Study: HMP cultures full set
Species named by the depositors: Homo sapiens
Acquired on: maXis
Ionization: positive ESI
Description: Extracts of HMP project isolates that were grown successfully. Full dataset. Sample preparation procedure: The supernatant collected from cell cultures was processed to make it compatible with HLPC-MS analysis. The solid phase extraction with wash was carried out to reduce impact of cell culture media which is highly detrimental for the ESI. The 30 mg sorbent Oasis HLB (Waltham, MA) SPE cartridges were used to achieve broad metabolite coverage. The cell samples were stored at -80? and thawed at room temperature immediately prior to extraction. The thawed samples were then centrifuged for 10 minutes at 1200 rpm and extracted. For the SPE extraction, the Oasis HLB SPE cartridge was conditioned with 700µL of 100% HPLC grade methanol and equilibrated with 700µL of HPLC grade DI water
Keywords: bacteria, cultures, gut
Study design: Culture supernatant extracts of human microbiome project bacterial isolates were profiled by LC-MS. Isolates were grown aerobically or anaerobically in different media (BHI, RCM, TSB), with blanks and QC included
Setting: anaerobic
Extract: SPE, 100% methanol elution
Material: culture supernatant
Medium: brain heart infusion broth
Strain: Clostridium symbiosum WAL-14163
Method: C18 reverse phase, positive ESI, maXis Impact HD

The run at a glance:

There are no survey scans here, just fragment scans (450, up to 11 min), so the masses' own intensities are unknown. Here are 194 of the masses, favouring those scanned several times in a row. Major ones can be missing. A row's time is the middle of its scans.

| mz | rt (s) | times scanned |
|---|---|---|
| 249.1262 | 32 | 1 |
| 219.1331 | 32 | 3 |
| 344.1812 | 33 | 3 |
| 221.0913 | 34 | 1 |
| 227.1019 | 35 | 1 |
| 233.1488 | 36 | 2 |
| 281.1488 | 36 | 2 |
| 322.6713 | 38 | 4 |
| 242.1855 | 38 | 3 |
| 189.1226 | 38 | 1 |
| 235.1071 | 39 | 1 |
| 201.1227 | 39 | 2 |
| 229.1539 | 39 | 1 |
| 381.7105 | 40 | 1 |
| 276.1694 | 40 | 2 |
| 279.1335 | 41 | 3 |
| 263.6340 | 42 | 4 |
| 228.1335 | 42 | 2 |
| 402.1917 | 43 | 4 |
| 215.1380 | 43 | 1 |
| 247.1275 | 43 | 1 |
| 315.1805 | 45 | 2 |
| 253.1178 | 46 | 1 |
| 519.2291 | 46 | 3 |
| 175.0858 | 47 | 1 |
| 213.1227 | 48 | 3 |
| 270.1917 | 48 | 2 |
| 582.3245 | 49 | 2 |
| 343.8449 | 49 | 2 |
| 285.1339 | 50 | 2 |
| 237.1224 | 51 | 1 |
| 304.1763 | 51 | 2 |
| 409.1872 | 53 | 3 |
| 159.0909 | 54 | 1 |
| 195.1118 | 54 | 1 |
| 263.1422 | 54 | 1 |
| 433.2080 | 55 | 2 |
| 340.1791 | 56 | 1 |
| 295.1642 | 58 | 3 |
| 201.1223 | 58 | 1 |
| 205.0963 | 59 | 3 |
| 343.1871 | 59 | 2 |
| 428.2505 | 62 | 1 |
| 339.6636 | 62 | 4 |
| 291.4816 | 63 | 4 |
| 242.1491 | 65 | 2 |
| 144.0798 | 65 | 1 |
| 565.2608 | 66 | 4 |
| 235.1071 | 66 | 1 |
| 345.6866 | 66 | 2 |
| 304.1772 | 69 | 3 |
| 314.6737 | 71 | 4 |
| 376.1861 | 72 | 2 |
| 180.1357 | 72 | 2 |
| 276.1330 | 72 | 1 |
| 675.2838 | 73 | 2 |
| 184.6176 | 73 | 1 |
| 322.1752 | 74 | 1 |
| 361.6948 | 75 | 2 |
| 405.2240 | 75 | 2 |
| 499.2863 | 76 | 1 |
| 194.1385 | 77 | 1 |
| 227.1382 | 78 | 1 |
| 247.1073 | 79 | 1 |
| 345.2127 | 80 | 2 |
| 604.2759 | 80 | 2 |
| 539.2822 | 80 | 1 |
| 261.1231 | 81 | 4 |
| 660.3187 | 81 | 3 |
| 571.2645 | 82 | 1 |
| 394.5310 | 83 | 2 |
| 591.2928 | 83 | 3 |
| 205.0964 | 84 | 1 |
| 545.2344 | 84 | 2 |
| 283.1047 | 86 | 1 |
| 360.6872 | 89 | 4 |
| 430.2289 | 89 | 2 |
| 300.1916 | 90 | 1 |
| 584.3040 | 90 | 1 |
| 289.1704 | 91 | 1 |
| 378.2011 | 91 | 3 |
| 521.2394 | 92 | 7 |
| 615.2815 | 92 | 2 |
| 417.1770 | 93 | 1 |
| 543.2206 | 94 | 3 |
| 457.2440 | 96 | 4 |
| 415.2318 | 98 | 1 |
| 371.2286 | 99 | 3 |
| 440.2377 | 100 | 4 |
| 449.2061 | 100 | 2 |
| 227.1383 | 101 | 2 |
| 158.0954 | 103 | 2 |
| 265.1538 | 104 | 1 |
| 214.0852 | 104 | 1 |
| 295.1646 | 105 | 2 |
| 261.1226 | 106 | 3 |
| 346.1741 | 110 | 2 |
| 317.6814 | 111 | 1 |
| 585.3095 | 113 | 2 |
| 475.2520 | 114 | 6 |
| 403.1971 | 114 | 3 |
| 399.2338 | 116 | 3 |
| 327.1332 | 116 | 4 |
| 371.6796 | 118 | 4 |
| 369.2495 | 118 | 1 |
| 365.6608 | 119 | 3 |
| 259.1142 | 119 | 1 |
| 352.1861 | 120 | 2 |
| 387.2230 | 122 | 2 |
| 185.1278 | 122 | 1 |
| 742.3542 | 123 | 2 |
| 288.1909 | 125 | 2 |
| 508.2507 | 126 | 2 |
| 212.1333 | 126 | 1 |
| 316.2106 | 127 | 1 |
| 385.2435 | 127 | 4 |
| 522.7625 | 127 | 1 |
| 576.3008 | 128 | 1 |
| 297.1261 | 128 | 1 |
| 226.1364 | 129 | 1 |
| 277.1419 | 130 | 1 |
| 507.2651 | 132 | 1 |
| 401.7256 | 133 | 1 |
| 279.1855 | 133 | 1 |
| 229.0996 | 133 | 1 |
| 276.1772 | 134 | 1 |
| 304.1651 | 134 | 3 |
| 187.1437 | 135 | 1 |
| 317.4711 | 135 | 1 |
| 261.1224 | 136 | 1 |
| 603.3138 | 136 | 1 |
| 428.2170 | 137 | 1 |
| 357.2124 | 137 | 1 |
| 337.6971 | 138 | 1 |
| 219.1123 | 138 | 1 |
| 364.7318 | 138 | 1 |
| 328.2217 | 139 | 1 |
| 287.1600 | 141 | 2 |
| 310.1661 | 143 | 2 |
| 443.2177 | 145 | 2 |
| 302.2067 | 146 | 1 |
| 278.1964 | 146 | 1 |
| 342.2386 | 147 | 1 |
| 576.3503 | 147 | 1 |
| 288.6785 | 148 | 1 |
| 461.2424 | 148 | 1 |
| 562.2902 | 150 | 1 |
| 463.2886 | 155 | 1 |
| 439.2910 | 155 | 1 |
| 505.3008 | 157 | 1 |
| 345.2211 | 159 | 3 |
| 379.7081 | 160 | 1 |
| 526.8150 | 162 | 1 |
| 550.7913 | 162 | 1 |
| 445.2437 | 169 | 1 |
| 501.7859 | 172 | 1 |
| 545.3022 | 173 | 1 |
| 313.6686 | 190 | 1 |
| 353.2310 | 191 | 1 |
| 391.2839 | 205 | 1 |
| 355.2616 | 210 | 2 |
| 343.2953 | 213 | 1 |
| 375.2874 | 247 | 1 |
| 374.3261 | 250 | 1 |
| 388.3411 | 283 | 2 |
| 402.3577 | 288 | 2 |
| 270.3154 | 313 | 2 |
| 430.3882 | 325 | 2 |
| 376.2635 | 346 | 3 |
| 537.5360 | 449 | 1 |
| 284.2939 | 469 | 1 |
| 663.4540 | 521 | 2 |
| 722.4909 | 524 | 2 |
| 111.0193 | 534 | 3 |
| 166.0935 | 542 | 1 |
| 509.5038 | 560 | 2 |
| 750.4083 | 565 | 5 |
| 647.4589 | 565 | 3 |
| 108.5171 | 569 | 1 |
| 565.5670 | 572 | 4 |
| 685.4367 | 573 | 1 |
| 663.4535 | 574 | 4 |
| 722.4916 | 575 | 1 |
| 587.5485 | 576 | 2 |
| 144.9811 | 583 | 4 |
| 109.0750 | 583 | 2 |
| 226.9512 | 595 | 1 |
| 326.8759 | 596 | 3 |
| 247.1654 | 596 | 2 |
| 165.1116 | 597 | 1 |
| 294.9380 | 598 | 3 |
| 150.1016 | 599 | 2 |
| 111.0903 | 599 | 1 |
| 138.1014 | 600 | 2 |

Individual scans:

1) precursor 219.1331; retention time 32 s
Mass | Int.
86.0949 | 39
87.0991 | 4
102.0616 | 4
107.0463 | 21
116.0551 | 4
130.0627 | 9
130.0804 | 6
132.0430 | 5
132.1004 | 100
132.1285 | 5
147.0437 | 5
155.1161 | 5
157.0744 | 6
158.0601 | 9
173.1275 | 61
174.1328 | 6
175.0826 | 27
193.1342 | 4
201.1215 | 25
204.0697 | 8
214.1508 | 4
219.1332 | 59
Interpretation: [M+H]+ of C9H18N2O4; a weak lead is Serylleucine, CC(C)CC(NC(=O)C(N)CO)C(=O)O or something close to it. This scan alone may not settle the call. (p = 0.65).
Fragment ions: 219.1332: precursor; 201.1215: C9H17N2O3+ (H2O lost); 173.1275: C8H17N2O2+ (CH2O2 lost); 132.1004: C6H14NO2+ (C3H5NO2 lost)
Candidates for C9H18N2O4 [M+H]+, with the chance of each: Serylleucine, CC(C)CC(NC(=O)C(N)CO)C(=O)O, p=21%; Ser-Ile, CCC(C)C(NC(=O)C(N)CO)C(=O)O, p=3%; something else, p=76%

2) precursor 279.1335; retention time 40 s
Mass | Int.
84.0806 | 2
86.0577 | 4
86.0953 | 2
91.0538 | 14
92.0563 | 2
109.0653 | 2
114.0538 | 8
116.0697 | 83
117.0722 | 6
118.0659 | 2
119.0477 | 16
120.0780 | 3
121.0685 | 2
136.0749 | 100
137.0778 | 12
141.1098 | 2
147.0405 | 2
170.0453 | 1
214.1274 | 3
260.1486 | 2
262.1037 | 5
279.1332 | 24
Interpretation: Level 2: tyrosyl-proline | C14H18N2O4 | [M+H]+ | NC(Cc1ccc(O)cc1)C(=O)N1CCCC1C(=O)O.
Fragment ions: 279.1332: precursor; 147.0405: C4H7N2O4+ (C10H12 lost); 136.0749: C8H10NO+ tyrosine immonium; 119.0477: C8H7O+ (C6H12N2O3 lost); 116.0697: C5H10NO2+ (*N1CCCC1C(=O)O); 114.0538: C5H8NO2+ (*N1CCCC1C(=O)O); 91.0538: C7H7+ benzyl/tropylium; 86.0953: C5H12N+ (C9H7NO4 lost); 84.0806: C5H10N+ (C9H9NO4 lost)

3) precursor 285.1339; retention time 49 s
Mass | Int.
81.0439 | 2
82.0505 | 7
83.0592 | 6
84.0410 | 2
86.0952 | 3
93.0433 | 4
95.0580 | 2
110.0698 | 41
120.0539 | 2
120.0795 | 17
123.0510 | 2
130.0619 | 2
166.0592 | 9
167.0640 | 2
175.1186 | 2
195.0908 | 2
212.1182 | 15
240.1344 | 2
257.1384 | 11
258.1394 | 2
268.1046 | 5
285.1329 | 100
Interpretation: [M+H]+ of C15H16N4O2; a weak lead is CYCLO(-HIS-PHE), O=C1NC(Cc2cnc[nH]2)C(=O)NC1Cc1ccccc1 or something close to it. (p = 0.70). Likely class: Carboxylic acids and derivatives.
Fragment ions: 285.1329: precursor; 257.1384: C14H17N4O+ (CO lost); 212.1182: C13H14N3+ (C2H3NO2 lost); 195.0908: C13H11N2+ (C2H6N2O2 lost); 110.0698: C5H8N3+ (C10H9NO2 lost); 93.0433: C5H5N2+ (C10H12N2O2 lost); 86.0952: C5H12N+ (C10H5N3O2 lost); 83.0592: C4H7N2+; 81.0439: C4H5N2+

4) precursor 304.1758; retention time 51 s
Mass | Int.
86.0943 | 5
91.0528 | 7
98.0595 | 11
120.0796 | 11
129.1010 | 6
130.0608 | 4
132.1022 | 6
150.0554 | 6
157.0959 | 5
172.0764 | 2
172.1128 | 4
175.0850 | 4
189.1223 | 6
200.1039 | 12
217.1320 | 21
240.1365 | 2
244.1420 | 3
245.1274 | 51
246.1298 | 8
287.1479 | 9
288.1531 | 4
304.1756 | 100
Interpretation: [M+H]+ of C15H21N5O2; probably N=C(N)NCCCC1NC(=O)C(Cc2ccccc2)NC1=O or a near isomer. (p = 0.76).
Fragment ions: 304.1756: precursor; 287.1479: C15H19N4O2+ (NH3 lost); 245.1274: C14H17N2O2+ (CH5N3 lost); 244.1420: C14H18N3O+ (CH4N2O lost); 217.1320: C13H17N2O+ (C2H5N3O lost); 200.1039: C11H12N4+•; 172.1128: C12H14N+ (C3H8N4O2 lost); 172.0764: C11H10NO+ (C4H12N4O lost); 157.0959: C7H13N2O2+ (C8H9N3 lost); 150.0554: C8H8NO2+ (C7H14N4 lost); 132.1022: C6H14NO2+ (C9H8N4 lost); 130.0608: C4H8N3O2+ (C11H14N2 lost); 129.1010: C6H13N2O+ (C9H9N3O lost); 98.0595: C5H8NO+; 91.0528: C7H7+

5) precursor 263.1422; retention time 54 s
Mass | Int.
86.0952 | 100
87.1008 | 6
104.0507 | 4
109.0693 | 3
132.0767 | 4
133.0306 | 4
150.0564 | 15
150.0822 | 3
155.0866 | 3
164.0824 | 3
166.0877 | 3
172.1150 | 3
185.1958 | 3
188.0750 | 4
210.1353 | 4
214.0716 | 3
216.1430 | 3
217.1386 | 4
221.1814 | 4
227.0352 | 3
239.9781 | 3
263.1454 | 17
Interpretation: [M+H]+ of C11H22N2O3S; a weak lead is H-Ile-Met-OH, CCC(C)C(N)C(=O)NC(CCSC)C(=O)O or something close to it. This scan alone may not settle the call. (p = 0.62).
Fragment ions: 133.0306: C5H9O2S+ (C6H14N2O lost); 86.0952: C5H12N+ (C6H11NO3S lost)
Candidates for C11H22N2O3S [M+H]+, with the chance of each: H-Ile-Met-OH, CCC(C)C(N)C(=O)NC(CCSC)C(=O)O, p=7%; Leu-met, CSCCC(NC(=O)C(N)CC(C)C)C(=O)O, p=6%; something else, p=87%

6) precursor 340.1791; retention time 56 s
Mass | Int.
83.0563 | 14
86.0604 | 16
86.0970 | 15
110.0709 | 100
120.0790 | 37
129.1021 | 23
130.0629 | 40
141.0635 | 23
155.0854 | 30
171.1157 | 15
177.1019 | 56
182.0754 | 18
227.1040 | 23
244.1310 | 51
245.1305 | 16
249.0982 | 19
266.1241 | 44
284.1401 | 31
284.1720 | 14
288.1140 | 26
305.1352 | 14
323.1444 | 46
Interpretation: [M+H]+ of C18H21N5O2; a weak lead is Alogliptin, Cn1c(=O)cc(N2CCCC(N)C2)n(Cc2ccccc2C#N)c1=O or something close to it. This scan alone may not settle the call. (p = 0.59).
Fragment ions: 284.1401: C16H18N3O2+ (C2H4N2 lost); 227.1040: C13H13N3O+•; 177.1019: C10H13N2O+ (C8H9N3O lost); 171.1157: C13H15+ (C5H7N5O2 lost); 155.0854: C12H11+ (C6H11N5O2 lost); 129.1021: C6H13N2O+; 110.0709: C5H8N3+; 86.0970: C5H12N+; 86.0604: C4H8NO+
Candidates for C18H21N5O2 [M+H]+, with the chance of each: Alogliptin, Cn1c(=O)cc(N2CCCC(N)C2)n(Cc2ccccc2C#N)c1=O, p=31%; something else, p=69%

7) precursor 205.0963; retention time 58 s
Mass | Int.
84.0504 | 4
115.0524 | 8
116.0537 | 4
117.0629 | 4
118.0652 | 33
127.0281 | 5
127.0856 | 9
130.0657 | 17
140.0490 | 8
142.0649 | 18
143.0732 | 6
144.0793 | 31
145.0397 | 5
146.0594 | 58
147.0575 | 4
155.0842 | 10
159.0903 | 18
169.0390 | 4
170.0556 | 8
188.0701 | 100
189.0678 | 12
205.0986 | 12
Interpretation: [M+H]+ of C11H12N2O2. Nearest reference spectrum Tryptophan, NC(Cc1c[nH]c2ccccc12)C(=O)O; the fit is partial, so an isomer is as likely.
Fragment ions: 205.0986: precursor; 188.0701: C11H10NO2+ (NH3 lost); 159.0903: C10H11N2+ (CH2O2 lost); 146.0594: C9H8NO+ (C2H5NO lost); 144.0793: C10H10N+ (CH3NO2 lost); 142.0649: C10H8N+ (CH5NO2 lost); 130.0657: C9H8N+ (C2H5NO2 lost); 118.0652: C8H8N+ (C3H5NO2 lost)

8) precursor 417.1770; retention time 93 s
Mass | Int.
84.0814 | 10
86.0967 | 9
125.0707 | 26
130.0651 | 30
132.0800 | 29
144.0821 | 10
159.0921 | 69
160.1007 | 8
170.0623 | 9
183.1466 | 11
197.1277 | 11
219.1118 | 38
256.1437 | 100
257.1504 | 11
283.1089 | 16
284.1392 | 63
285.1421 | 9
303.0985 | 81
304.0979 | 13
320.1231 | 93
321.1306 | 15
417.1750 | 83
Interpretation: [M+H]+ of C20H24N4O6; probably O=C(O)CC(NC(=O)C(Cc1c[nH]c2ccccc12)NC(=O)C1CCCN1)C(=O)O or a near isomer. (p = 0.72).
Fragment ions: 417.1750: precursor; 320.1231: C15H18N3O5+ (C5H7NO lost); 304.0979: C19H14NO3+; 303.0985: C15H15N2O5+ (C5H10N2O lost); 284.1392: C16H18N3O2+ (C4H7NO4 lost); 257.1504: C12H21N2O4+ (C8H4N2O2 lost); 256.1437: C15H18N3O+ (C5H7NO5 lost); 219.1118: C12H15N2O2+ (C8H10N2O4 lost); 197.1277: C10H17N2O2+; 159.0921: C10H11N2+; 132.0800: C9H10N+; 130.0651: C9H8N+; 125.0707: C6H9N2O+; 86.0967: C5H12N+; 84.0814: C5H10N+

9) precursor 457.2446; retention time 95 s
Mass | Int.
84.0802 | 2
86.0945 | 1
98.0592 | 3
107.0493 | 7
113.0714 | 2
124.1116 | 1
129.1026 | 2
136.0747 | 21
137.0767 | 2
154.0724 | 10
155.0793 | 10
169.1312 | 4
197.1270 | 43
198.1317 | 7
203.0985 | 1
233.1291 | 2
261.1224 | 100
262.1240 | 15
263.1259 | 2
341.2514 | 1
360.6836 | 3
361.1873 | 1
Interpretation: [M+H]+ of C24H32N4O5; a weak lead is Mabetailiamide, CC(C)C1NC(=O)C2CCCN2C(=O)C(Cc2ccc(O)cc2)NC(=O)C2CCCN2C1=O or something close to it. (p = 0.59).
Fragment ions: 261.1224: C14H17N2O3+ (C10H16N2O2 lost); 197.1270: C10H17N2O2+; 136.0747: C8H10NO+; 107.0493: C7H7O+

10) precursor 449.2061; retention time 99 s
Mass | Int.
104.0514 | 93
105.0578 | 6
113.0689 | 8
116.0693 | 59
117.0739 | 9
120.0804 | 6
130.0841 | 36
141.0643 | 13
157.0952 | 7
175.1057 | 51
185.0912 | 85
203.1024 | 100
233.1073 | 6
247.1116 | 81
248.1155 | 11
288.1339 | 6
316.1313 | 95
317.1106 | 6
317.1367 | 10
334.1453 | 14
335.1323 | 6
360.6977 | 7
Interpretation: [M+H]+ of C18H32N4O7S; a weak lead is CSCCC(NC(=O)C(NC(=O)C(N)C(C)O)C(C)O)C(=O)N1CCCC1C(=O)O or something close to it. (p = 0.56).
Fragment ions: 335.1323: C15H19N4O5+; 316.1313: C13H22N3O4S+ (C5H11NO3 lost); 288.1339: C15H18N3O3+; 247.1116: C10H19N2O3S+; 203.1024: C8H15N2O4+; 185.0912: C8H13N2O3+; 141.0643: C6H9N2O2+; 116.0693: C5H10NO2+; 104.0514: C4H10NS+

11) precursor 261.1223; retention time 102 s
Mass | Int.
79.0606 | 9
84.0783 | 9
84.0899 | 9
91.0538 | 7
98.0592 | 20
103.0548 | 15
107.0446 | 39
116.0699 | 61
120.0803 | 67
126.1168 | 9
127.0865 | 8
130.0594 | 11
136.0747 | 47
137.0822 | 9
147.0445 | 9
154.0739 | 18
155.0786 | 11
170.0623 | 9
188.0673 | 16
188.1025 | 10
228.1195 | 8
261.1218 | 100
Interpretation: [M+H]+ of C14H16N2O3; a weak lead is cyclo(tyrosyl-prolyl), O=C1NC(Cc2ccc(O)cc2)C(=O)N2CCCC12 or something close to it. (p = 0.56).
Fragment ions: 261.1218: precursor; 154.0739: C7H10N2O2+•; 147.0445: C9H7O2+ (C5H10N2O lost); 137.0822: C8H11NO+•; 136.0747: C8H10NO+ (C6H7NO2 lost); 127.0865: C6H11N2O+ (C8H6O2 lost); 116.0699: C5H10NO2+ (C9H7NO lost); 107.0446: C2H7N2O3+ (C12H10 lost); 103.0548: C8H7+ (C6H10N2O3 lost); 98.0592: C5H8NO+ (C9H9NO2 lost); 91.0538: C7H7+ (C7H10N2O3 lost)

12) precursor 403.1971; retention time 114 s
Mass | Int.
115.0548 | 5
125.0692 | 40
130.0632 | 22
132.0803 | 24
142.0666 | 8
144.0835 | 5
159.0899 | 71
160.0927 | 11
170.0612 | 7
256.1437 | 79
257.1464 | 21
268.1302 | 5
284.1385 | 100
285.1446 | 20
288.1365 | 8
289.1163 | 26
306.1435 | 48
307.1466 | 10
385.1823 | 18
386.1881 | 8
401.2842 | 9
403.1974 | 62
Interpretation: [M+H]+ of C20H26N4O5; a weak lead is CC(O)C(NC(=O)C(Cc1c[nH]c2ccccc12)NC(=O)C1CCCN1)C(=O)O or something close to it. (p = 0.67).
Fragment ions: 306.1435: C15H20N3O4+ (C5H7NO lost); 289.1163: C15H17N2O4+ (C5H10N2O lost); 284.1385: C16H18N3O2+ (C4H9NO3 lost); 256.1437: C15H18N3O+ (C5H9NO4 lost); 132.0803: C9H10N+; 115.0548: C9H7+

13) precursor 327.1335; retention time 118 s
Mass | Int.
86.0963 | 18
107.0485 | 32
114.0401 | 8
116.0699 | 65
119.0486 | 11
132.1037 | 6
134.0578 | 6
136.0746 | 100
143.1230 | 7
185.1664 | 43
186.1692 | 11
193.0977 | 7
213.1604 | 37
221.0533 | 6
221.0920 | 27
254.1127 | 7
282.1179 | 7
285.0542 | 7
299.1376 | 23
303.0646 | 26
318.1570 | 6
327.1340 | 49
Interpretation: [M+H]+ of C18H18N2O4; probably O=C1NC(Cc2ccc(O)cc2)C(=O)NC1Cc1ccc(O)cc1 or a near isomer. (p = 0.77). Likely class: Carboxylic acids and derivatives.
Fragment ions: 327.1340: precursor; 299.1376: C17H19N2O3+ (CO lost); 221.0920: C11H13N2O3+ (C7H6O lost); 221.0533: C10H9N2O4+ (C8H10 lost); 193.0977: C10H13N2O2+ (C8H6O2 lost); 136.0746: C8H10NO+ (C10H9NO3 lost); 119.0486: C8H7O+; 116.0699: C5H10NO2+; 107.0485: C7H7O+; 86.0963: C5H12N+

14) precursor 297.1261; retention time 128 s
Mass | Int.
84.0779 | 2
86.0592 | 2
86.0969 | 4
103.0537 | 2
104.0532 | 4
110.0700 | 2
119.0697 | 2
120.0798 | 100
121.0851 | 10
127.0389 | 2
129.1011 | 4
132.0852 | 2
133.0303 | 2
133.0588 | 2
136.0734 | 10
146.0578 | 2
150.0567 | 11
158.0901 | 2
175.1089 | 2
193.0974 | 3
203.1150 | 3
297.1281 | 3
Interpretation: Tentative: H-Phe-Met-OH (C14H20N2O3S, [M+H]+), CSCCC(NC(=O)C(N)Cc1ccccc1)C(=O)O, or a close isomer.
Fragment ions: 297.1281: precursor; 150.0567: C5H12NO2S+ (C9H9NO lost); 133.0303: C5H9O2S+ (C9H12N2O lost); 104.0532: C4H10NS+ (C10H11NO3 lost); 103.0537: C8H7+ (C6H14N2O3S lost); 86.0969: C5H12N+

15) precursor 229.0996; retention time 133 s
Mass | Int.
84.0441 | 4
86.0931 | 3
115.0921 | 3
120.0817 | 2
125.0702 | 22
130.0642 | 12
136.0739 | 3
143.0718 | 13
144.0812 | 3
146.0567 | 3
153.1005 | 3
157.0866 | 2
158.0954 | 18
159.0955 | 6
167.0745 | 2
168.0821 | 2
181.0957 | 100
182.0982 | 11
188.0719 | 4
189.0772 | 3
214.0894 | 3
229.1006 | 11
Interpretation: [M+H]+ of C10H16N2O2S; a weak lead is cyclo(methionylpropyl), CSCCC1NC(=O)C2CCCN2C1=O or something close to it. (p = 0.61).
Fragment ions: 229.1006: precursor; 181.0957: C9H13N2O2+ (CH4S lost); 159.0955: C7H15N2S+ (C3H2O2 lost); 143.0718: C10H9N+•; 130.0642: C9H8N+; 125.0702: C6H9N2O+ (C4H8OS lost)

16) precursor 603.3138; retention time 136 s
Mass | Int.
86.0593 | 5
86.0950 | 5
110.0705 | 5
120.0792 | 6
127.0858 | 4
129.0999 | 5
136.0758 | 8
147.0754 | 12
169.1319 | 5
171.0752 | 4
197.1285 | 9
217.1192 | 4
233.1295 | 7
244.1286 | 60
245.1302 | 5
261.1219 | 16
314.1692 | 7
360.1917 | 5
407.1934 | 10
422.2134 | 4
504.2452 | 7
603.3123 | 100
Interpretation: [M+H]+ of C29H42N6O8; probably CC(C)C(N)C(=O)N1CCCC1C(=O)NC(Cc1ccc(O)cc1)C(=O)N1CCCC1C(=O)NC(CCC(N)=O)C(=O)O or a near isomer. (p = 0.74).
Fragment ions: 603.3123: precursor; 504.2452: C24H34N5O7+ (C5H9NO lost); 422.2134: C22H32NO7+ (C7H11N5O lost); 360.1917: C19H26N3O4+; 314.1692: C14H24N3O5+; 261.1219: C14H17N2O3+; 244.1286: C10H18N3O4+; 233.1295: C13H17N2O2+; 197.1285: C10H17N2O2+; 171.0752: C7H11N2O3+; 147.0754: C5H11N2O3+; 136.0758: C8H10NO+; 127.0858: C6H11N2O+; 110.0705: C5H8N3+; 86.0950: C5H12N+; 86.0593: C4H8NO+

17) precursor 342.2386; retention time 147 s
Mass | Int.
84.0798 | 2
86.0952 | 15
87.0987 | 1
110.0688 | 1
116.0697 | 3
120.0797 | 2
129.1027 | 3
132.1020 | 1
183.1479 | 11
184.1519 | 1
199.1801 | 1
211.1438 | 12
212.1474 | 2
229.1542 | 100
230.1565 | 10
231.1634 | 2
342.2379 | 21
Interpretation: Putatively diprotin A (C17H31N3O4, [M+H]+): CCC(C)C(N)C(=O)N1CCCC1C(=O)NC(C(=O)O)C(C)CC Regioisomers cannot be ruled out by MS2.
Fragment ions: 342.2379: precursor; 229.1542: C11H21N2O3+ (C6H11NO lost); 211.1438: C11H19N2O2+ (C6H13NO2 lost); 183.1479: C10H19N2O+ (C7H13NO3 lost); 132.1020: C6H14NO2+; 86.0952: C5H12N+

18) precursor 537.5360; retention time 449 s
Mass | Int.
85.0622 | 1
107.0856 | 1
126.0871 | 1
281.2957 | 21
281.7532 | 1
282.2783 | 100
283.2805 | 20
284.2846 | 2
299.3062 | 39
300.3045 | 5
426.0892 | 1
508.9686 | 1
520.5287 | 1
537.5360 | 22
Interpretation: [M+H]+ of C34H68N2O2; a weak lead is N-[2-(hexadecanoylamino)ethyl]hexadecanamide, CCCCCCCCCCCCCCCC(=O)NCCNC(=O)CCCCCCCCCCCCCCC or something close to it. (p = 0.68).
Fragment ions: 537.5360: precursor; 299.3062: C18H39N2O+; 282.2783: C18H36NO+; 281.2957: C18H37N2+

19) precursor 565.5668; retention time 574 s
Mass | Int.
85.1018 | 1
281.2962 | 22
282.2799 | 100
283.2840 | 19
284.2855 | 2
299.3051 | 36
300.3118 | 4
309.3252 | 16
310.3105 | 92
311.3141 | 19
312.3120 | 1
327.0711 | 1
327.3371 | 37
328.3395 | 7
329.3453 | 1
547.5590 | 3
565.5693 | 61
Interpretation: [M+H]+ of C36H72N2O2; probably N-[2-(hexadecanoylamino)ethyl]octadecanamide, CCCCCCCCCCCCCCCCCC(=O)NCCNC(=O)CCCCCCCCCCCCCCC or a near isomer. (p = 0.73).
Fragment ions: 565.5693: precursor; 327.3371: C20H43N2O+; 310.3105: C20H40NO+; 309.3252: C20H41N2+; 299.3051: C18H39N2O+; 282.2799: C18H36NO+; 281.2962: C18H37N2+

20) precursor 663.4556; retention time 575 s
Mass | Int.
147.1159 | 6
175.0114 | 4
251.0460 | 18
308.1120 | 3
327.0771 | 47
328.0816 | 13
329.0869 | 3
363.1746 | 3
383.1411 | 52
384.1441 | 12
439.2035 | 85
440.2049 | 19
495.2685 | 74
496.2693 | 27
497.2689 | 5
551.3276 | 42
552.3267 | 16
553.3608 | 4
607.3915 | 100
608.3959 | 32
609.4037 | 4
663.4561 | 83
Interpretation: [M+H]+ of Tris(2,4-di-tert-butylphenyl)phosphate (C42H63O4P); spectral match. CC(C)(C)c1ccc(OP(=O)(Oc2ccc(C(C)(C)C)cc2C(C)(C)C)Oc2ccc(C(C)(C)C)cc2C(C)(C)C)c(C(C)(C)C)c1.
Fragment ions: 663.4561: precursor; 609.4037: C38H58O4P+ (C4H6 lost); 607.3915: C38H56O4P+ (C4H8 lost); 551.3276: C34H48O4P+ (C8H16 lost); 439.2035: C26H32O4P+; 383.1411: C22H24O4P+

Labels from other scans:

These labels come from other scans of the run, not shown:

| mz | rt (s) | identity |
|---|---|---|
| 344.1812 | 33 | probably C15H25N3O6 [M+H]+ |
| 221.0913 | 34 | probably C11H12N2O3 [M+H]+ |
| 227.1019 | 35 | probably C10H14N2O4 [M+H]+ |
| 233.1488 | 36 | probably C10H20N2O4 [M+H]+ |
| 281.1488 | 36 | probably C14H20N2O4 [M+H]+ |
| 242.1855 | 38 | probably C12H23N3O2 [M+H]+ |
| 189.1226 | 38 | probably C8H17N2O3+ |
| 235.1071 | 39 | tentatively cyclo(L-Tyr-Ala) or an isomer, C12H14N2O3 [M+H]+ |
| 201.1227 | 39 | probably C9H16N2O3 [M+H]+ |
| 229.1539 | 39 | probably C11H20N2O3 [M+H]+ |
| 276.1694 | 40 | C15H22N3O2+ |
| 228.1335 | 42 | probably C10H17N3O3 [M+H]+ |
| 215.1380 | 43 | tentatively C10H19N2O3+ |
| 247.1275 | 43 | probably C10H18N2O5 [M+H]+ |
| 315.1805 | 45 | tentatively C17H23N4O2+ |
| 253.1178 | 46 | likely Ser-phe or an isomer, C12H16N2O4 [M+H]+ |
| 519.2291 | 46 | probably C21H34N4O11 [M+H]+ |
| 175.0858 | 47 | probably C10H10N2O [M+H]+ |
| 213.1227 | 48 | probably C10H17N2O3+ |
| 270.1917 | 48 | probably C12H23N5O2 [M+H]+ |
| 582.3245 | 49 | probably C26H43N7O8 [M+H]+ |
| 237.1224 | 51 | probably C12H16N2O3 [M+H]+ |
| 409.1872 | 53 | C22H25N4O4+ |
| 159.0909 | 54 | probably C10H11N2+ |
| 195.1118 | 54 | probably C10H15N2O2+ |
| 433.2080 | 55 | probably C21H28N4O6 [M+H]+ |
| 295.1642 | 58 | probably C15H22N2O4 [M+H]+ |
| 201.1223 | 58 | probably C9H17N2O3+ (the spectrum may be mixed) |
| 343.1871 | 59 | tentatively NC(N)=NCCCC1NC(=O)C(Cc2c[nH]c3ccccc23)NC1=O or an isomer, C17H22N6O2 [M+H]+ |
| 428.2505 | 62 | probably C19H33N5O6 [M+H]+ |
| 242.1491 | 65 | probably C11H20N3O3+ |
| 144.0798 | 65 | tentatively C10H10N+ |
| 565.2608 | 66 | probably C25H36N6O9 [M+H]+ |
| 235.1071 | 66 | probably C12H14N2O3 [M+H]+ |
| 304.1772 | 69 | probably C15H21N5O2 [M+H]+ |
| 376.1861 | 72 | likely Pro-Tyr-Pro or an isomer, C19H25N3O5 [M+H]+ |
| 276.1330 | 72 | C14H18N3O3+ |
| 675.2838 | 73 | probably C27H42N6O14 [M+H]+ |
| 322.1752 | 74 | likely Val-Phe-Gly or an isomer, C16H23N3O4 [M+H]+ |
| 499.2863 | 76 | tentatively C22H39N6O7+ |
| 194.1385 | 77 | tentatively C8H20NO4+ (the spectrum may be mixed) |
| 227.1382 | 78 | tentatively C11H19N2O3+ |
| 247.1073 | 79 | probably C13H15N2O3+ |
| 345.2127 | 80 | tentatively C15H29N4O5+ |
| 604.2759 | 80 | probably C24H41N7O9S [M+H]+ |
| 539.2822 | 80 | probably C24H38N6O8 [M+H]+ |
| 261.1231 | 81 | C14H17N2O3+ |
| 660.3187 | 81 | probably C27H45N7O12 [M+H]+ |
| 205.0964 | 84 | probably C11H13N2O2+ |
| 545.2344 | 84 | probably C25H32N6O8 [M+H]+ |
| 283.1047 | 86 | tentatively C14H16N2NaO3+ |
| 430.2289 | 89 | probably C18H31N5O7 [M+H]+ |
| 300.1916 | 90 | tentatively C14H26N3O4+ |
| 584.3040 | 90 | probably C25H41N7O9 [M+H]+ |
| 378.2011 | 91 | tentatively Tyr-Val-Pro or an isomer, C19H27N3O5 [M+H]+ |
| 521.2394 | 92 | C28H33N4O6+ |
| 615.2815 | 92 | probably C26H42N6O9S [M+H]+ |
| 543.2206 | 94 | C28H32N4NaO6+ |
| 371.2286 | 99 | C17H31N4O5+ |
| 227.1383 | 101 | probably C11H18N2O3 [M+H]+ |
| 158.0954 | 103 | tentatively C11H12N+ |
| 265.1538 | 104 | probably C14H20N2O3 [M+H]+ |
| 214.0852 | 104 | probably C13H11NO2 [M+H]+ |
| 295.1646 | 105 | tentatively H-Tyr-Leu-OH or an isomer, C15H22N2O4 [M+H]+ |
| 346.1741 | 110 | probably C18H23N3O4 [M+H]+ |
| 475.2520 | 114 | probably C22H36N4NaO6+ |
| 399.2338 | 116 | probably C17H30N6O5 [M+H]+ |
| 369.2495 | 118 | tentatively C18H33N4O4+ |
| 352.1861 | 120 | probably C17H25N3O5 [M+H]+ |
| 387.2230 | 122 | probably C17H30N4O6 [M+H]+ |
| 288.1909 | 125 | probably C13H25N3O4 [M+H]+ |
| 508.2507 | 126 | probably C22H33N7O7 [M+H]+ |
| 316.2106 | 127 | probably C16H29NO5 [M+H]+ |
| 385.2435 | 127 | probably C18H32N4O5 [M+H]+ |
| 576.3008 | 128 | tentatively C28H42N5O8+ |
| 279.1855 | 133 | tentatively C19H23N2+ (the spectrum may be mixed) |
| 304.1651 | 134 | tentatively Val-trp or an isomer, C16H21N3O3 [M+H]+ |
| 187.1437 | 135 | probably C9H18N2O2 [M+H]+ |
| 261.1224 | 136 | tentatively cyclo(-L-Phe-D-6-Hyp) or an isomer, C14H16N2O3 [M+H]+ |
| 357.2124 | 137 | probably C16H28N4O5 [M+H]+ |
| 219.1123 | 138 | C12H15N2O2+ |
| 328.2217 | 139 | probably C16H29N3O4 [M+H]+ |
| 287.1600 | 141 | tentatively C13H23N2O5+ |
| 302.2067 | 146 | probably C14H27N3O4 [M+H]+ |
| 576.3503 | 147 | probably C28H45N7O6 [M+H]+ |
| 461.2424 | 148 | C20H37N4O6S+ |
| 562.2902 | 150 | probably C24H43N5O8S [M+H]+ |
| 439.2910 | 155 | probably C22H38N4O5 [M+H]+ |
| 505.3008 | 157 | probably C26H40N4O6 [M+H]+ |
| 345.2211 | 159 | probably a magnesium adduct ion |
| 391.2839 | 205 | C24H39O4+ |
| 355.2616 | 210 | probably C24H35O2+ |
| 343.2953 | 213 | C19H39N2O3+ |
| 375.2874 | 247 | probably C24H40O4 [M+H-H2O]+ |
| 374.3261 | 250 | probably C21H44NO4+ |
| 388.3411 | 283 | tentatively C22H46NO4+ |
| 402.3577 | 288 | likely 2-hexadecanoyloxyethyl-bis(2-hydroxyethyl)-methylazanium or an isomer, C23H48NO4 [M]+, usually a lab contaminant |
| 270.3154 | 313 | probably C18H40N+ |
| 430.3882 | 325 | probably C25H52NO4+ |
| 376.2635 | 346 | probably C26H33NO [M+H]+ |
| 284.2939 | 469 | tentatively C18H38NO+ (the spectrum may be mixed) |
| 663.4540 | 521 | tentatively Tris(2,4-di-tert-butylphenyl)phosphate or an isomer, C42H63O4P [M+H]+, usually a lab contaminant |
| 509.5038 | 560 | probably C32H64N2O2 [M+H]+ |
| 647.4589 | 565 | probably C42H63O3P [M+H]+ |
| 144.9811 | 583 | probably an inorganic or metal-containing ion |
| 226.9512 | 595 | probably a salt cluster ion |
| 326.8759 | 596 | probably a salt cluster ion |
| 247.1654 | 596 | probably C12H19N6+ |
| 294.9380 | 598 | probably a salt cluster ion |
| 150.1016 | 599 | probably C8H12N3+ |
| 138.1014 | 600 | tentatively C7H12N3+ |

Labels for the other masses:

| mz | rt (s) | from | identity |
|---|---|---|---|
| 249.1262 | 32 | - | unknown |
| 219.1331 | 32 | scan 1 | tentatively Serylleucine or an isomer, C9H18N2O4 [M+H]+ |
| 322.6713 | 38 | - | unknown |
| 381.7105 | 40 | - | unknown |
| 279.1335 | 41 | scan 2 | putatively tyrosyl-proline, C14H18N2O4 [M+H]+ |
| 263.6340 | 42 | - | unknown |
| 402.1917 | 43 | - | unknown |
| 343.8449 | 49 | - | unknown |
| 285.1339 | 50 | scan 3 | tentatively CYCLO(-HIS-PHE) or an isomer, C15H16N4O2 [M+H]+ |
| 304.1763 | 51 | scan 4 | likely N=C(N)NCCCC1NC(=O)C(Cc2ccccc2)NC1=O or an isomer, C15H21N5O2 [M+H]+ |
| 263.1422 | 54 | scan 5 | tentatively H-Ile-Met-OH or an isomer, C11H22N2O3S [M+H]+ |
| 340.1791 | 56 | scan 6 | tentatively Alogliptin or an isomer, C18H21N5O2 [M+H]+ |
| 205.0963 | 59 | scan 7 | tentatively Tryptophan or an isomer, C11H12N2O2 [M+H]+ |
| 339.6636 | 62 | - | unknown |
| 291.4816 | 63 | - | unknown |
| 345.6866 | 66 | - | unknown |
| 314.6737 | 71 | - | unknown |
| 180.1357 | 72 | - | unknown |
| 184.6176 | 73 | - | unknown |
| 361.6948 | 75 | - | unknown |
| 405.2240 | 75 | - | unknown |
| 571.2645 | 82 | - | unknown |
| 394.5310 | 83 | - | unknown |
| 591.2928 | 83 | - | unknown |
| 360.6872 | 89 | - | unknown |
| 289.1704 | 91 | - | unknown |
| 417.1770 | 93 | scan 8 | likely O=C(O)CC(NC(=O)C(Cc1c[nH]c2ccccc12)NC(=O)C1CCCN1)C(=O)O or an isomer, C20H24N4O6 [M+H]+ |
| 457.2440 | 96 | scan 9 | tentatively Mabetailiamide or an isomer, C24H32N4O5 [M+H]+ |
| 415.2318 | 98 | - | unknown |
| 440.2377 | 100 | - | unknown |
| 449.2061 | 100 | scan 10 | tentatively CSCCC(NC(=O)C(NC(=O)C(N)C(C)O)C(C)O)C(=O)N1CCCC1C(=O)O or an isomer, C18H32N4O7S [M+H]+ |
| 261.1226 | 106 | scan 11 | tentatively cyclo(tyrosyl-prolyl) or an isomer, C14H16N2O3 [M+H]+ |
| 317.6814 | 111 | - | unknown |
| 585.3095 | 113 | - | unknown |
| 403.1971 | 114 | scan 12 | tentatively CC(O)C(NC(=O)C(Cc1c[nH]c2ccccc12)NC(=O)C1CCCN1)C(=O)O or an isomer, C20H26N4O5 [M+H]+ |
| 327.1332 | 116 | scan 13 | likely O=C1NC(Cc2ccc(O)cc2)C(=O)NC1Cc1ccc(O)cc1 or an isomer, C18H18N2O4 [M+H]+ |
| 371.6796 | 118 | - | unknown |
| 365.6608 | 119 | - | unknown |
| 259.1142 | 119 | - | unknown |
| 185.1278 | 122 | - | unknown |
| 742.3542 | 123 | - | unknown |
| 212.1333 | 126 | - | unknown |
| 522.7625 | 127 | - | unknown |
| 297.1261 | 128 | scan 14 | tentatively H-Phe-Met-OH or an isomer, C14H20N2O3S [M+H]+ |
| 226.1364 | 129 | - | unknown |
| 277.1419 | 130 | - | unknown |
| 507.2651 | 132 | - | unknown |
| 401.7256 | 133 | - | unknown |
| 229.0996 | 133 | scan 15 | tentatively cyclo(methionylpropyl) or an isomer, C10H16N2O2S [M+H]+ |
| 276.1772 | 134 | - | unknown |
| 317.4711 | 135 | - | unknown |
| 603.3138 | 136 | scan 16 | likely CC(C)C(N)C(=O)N1CCCC1C(=O)NC(Cc1ccc(O)cc1)C(=O)N1CCCC1C(=O)NC(CCC(N)=O)C(=O)O or an isomer, C29H42N6O8 [M+H]+ |
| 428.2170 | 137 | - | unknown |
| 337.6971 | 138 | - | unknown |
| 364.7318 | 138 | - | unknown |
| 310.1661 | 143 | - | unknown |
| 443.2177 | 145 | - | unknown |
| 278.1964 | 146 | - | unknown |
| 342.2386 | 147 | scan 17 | putatively diprotin A or an isomer, C17H31N3O4 [M+H]+ |
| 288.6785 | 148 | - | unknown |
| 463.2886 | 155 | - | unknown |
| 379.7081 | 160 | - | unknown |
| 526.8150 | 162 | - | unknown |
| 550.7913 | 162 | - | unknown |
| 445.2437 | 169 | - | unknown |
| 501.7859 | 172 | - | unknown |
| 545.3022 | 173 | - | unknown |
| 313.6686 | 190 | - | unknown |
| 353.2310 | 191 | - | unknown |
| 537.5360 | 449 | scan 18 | tentatively N-[2-(hexadecanoylamino)ethyl]hexadecanamide or an isomer, C34H68N2O2 [M+H]+, usually a lab contaminant |
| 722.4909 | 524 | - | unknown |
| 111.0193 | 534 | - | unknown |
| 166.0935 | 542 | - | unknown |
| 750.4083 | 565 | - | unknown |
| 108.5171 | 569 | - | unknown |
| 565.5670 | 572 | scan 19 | likely N-[2-(hexadecanoylamino)ethyl]octadecanamide or an isomer, C36H72N2O2 [M+H]+, usually a lab contaminant |
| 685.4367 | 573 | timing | probably [M+Na]+ of the molecule that gives 663.4535 (putatively Tris(2,4-di-tert-butylphenyl)phosphate), usually a lab contaminant |
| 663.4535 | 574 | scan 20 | putatively Tris(2,4-di-tert-butylphenyl)phosphate, C42H63O4P [M+H]+, usually a lab contaminant |
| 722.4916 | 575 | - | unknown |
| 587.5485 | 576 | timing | probably [M+Na]+ of the molecule that gives 565.5670 (likely N-[2-(hexadecanoylamino)ethyl]octadecanamide or an isomer), usually a lab contaminant |
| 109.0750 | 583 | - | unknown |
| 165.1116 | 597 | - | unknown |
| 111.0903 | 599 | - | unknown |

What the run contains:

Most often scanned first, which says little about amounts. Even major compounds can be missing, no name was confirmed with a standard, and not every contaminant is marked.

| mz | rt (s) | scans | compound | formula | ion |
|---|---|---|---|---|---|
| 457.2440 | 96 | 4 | tentatively Mabetailiamide or an isomer | C24H32N4O5 | [M+H]+ |
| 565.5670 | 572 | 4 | likely N-[2-(hexadecanoylamino)ethyl]octadecanamide or an isomer, usually a lab contaminant | C36H72N2O2 | [M+H]+ |
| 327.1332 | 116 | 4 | likely O=C1NC(Cc2ccc(O)cc2)C(=O)NC1Cc1ccc(O)cc1 or an isomer | C18H18N2O4 | [M+H]+ |
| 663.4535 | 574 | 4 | putatively Tris(2,4-di-tert-butylphenyl)phosphate, usually a lab contaminant | C42H63O4P | [M+H]+ |
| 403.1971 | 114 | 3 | tentatively CC(O)C(NC(=O)C(Cc1c[nH]c2ccccc12)NC(=O)C1CCCN1)C(=O)O or an isomer | C20H26N4O5 | [M+H]+ |
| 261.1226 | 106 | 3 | tentatively cyclo(tyrosyl-prolyl) or an isomer | C14H16N2O3 | [M+H]+ |
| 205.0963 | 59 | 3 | tentatively Tryptophan or an isomer | C11H12N2O2 | [M+H]+ |
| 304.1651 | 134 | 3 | tentatively Val-trp or an isomer | C16H21N3O3 | [M+H]+ |
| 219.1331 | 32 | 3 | tentatively Serylleucine or an isomer | C9H18N2O4 | [M+H]+ |
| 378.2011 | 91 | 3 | tentatively Tyr-Val-Pro or an isomer | C19H27N3O5 | [M+H]+ |
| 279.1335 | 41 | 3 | putatively tyrosyl-proline | C14H18N2O4 | [M+H]+ |
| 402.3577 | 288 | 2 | likely 2-hexadecanoyloxyethyl-bis(2-hydroxyethyl)-methylazanium or an isomer, usually a lab contaminant | C23H48NO4 | [M]+ |
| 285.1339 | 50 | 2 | tentatively CYCLO(-HIS-PHE) or an isomer | C15H16N4O2 | [M+H]+ |
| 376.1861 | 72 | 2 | likely Pro-Tyr-Pro or an isomer | C19H25N3O5 | [M+H]+ |
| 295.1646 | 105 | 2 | tentatively H-Tyr-Leu-OH or an isomer | C15H22N2O4 | [M+H]+ |
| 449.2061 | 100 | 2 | tentatively CSCCC(NC(=O)C(NC(=O)C(N)C(C)O)C(C)O)C(=O)N1CCCC1C(=O)O or an isomer | C18H32N4O7S | [M+H]+ |
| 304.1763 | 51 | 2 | likely N=C(N)NCCCC1NC(=O)C(Cc2ccccc2)NC1=O or an isomer | C15H21N5O2 | [M+H]+ |
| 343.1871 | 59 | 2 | tentatively NC(N)=NCCCC1NC(=O)C(Cc2c[nH]c3ccccc23)NC1=O or an isomer | C17H22N6O2 | [M+H]+ |
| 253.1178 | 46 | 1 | likely Ser-phe or an isomer | C12H16N2O4 | [M+H]+ |
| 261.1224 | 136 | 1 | tentatively cyclo(-L-Phe-D-6-Hyp) or an isomer | C14H16N2O3 | [M+H]+ |
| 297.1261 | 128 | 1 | tentatively H-Phe-Met-OH or an isomer | C14H20N2O3S | [M+H]+ |
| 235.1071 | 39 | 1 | tentatively cyclo(L-Tyr-Ala) or an isomer | C12H14N2O3 | [M+H]+ |
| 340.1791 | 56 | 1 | tentatively Alogliptin or an isomer | C18H21N5O2 | [M+H]+ |
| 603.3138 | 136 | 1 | likely CC(C)C(N)C(=O)N1CCCC1C(=O)NC(Cc1ccc(O)cc1)C(=O)N1CCCC1C(=O)NC(CCC(N)=O)C(=O)O or an isomer | C29H42N6O8 | [M+H]+ |
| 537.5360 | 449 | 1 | tentatively N-[2-(hexadecanoylamino)ethyl]hexadecanamide or an isomer, usually a lab contaminant | C34H68N2O2 | [M+H]+ |
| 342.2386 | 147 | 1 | putatively diprotin A or an isomer | C17H31N3O4 | [M+H]+ |
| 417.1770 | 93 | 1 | likely O=C(O)CC(NC(=O)C(Cc1c[nH]c2ccccc12)NC(=O)C1CCCN1)C(=O)O or an isomer | C20H24N4O6 | [M+H]+ |
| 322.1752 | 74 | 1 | likely Val-Phe-Gly or an isomer | C16H23N3O4 | [M+H]+ |
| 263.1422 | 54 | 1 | tentatively H-Ile-Met-OH or an isomer | C11H22N2O3S | [M+H]+ |
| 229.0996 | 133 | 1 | tentatively cyclo(methionylpropyl) or an isomer | C10H16N2O2S | [M+H]+ |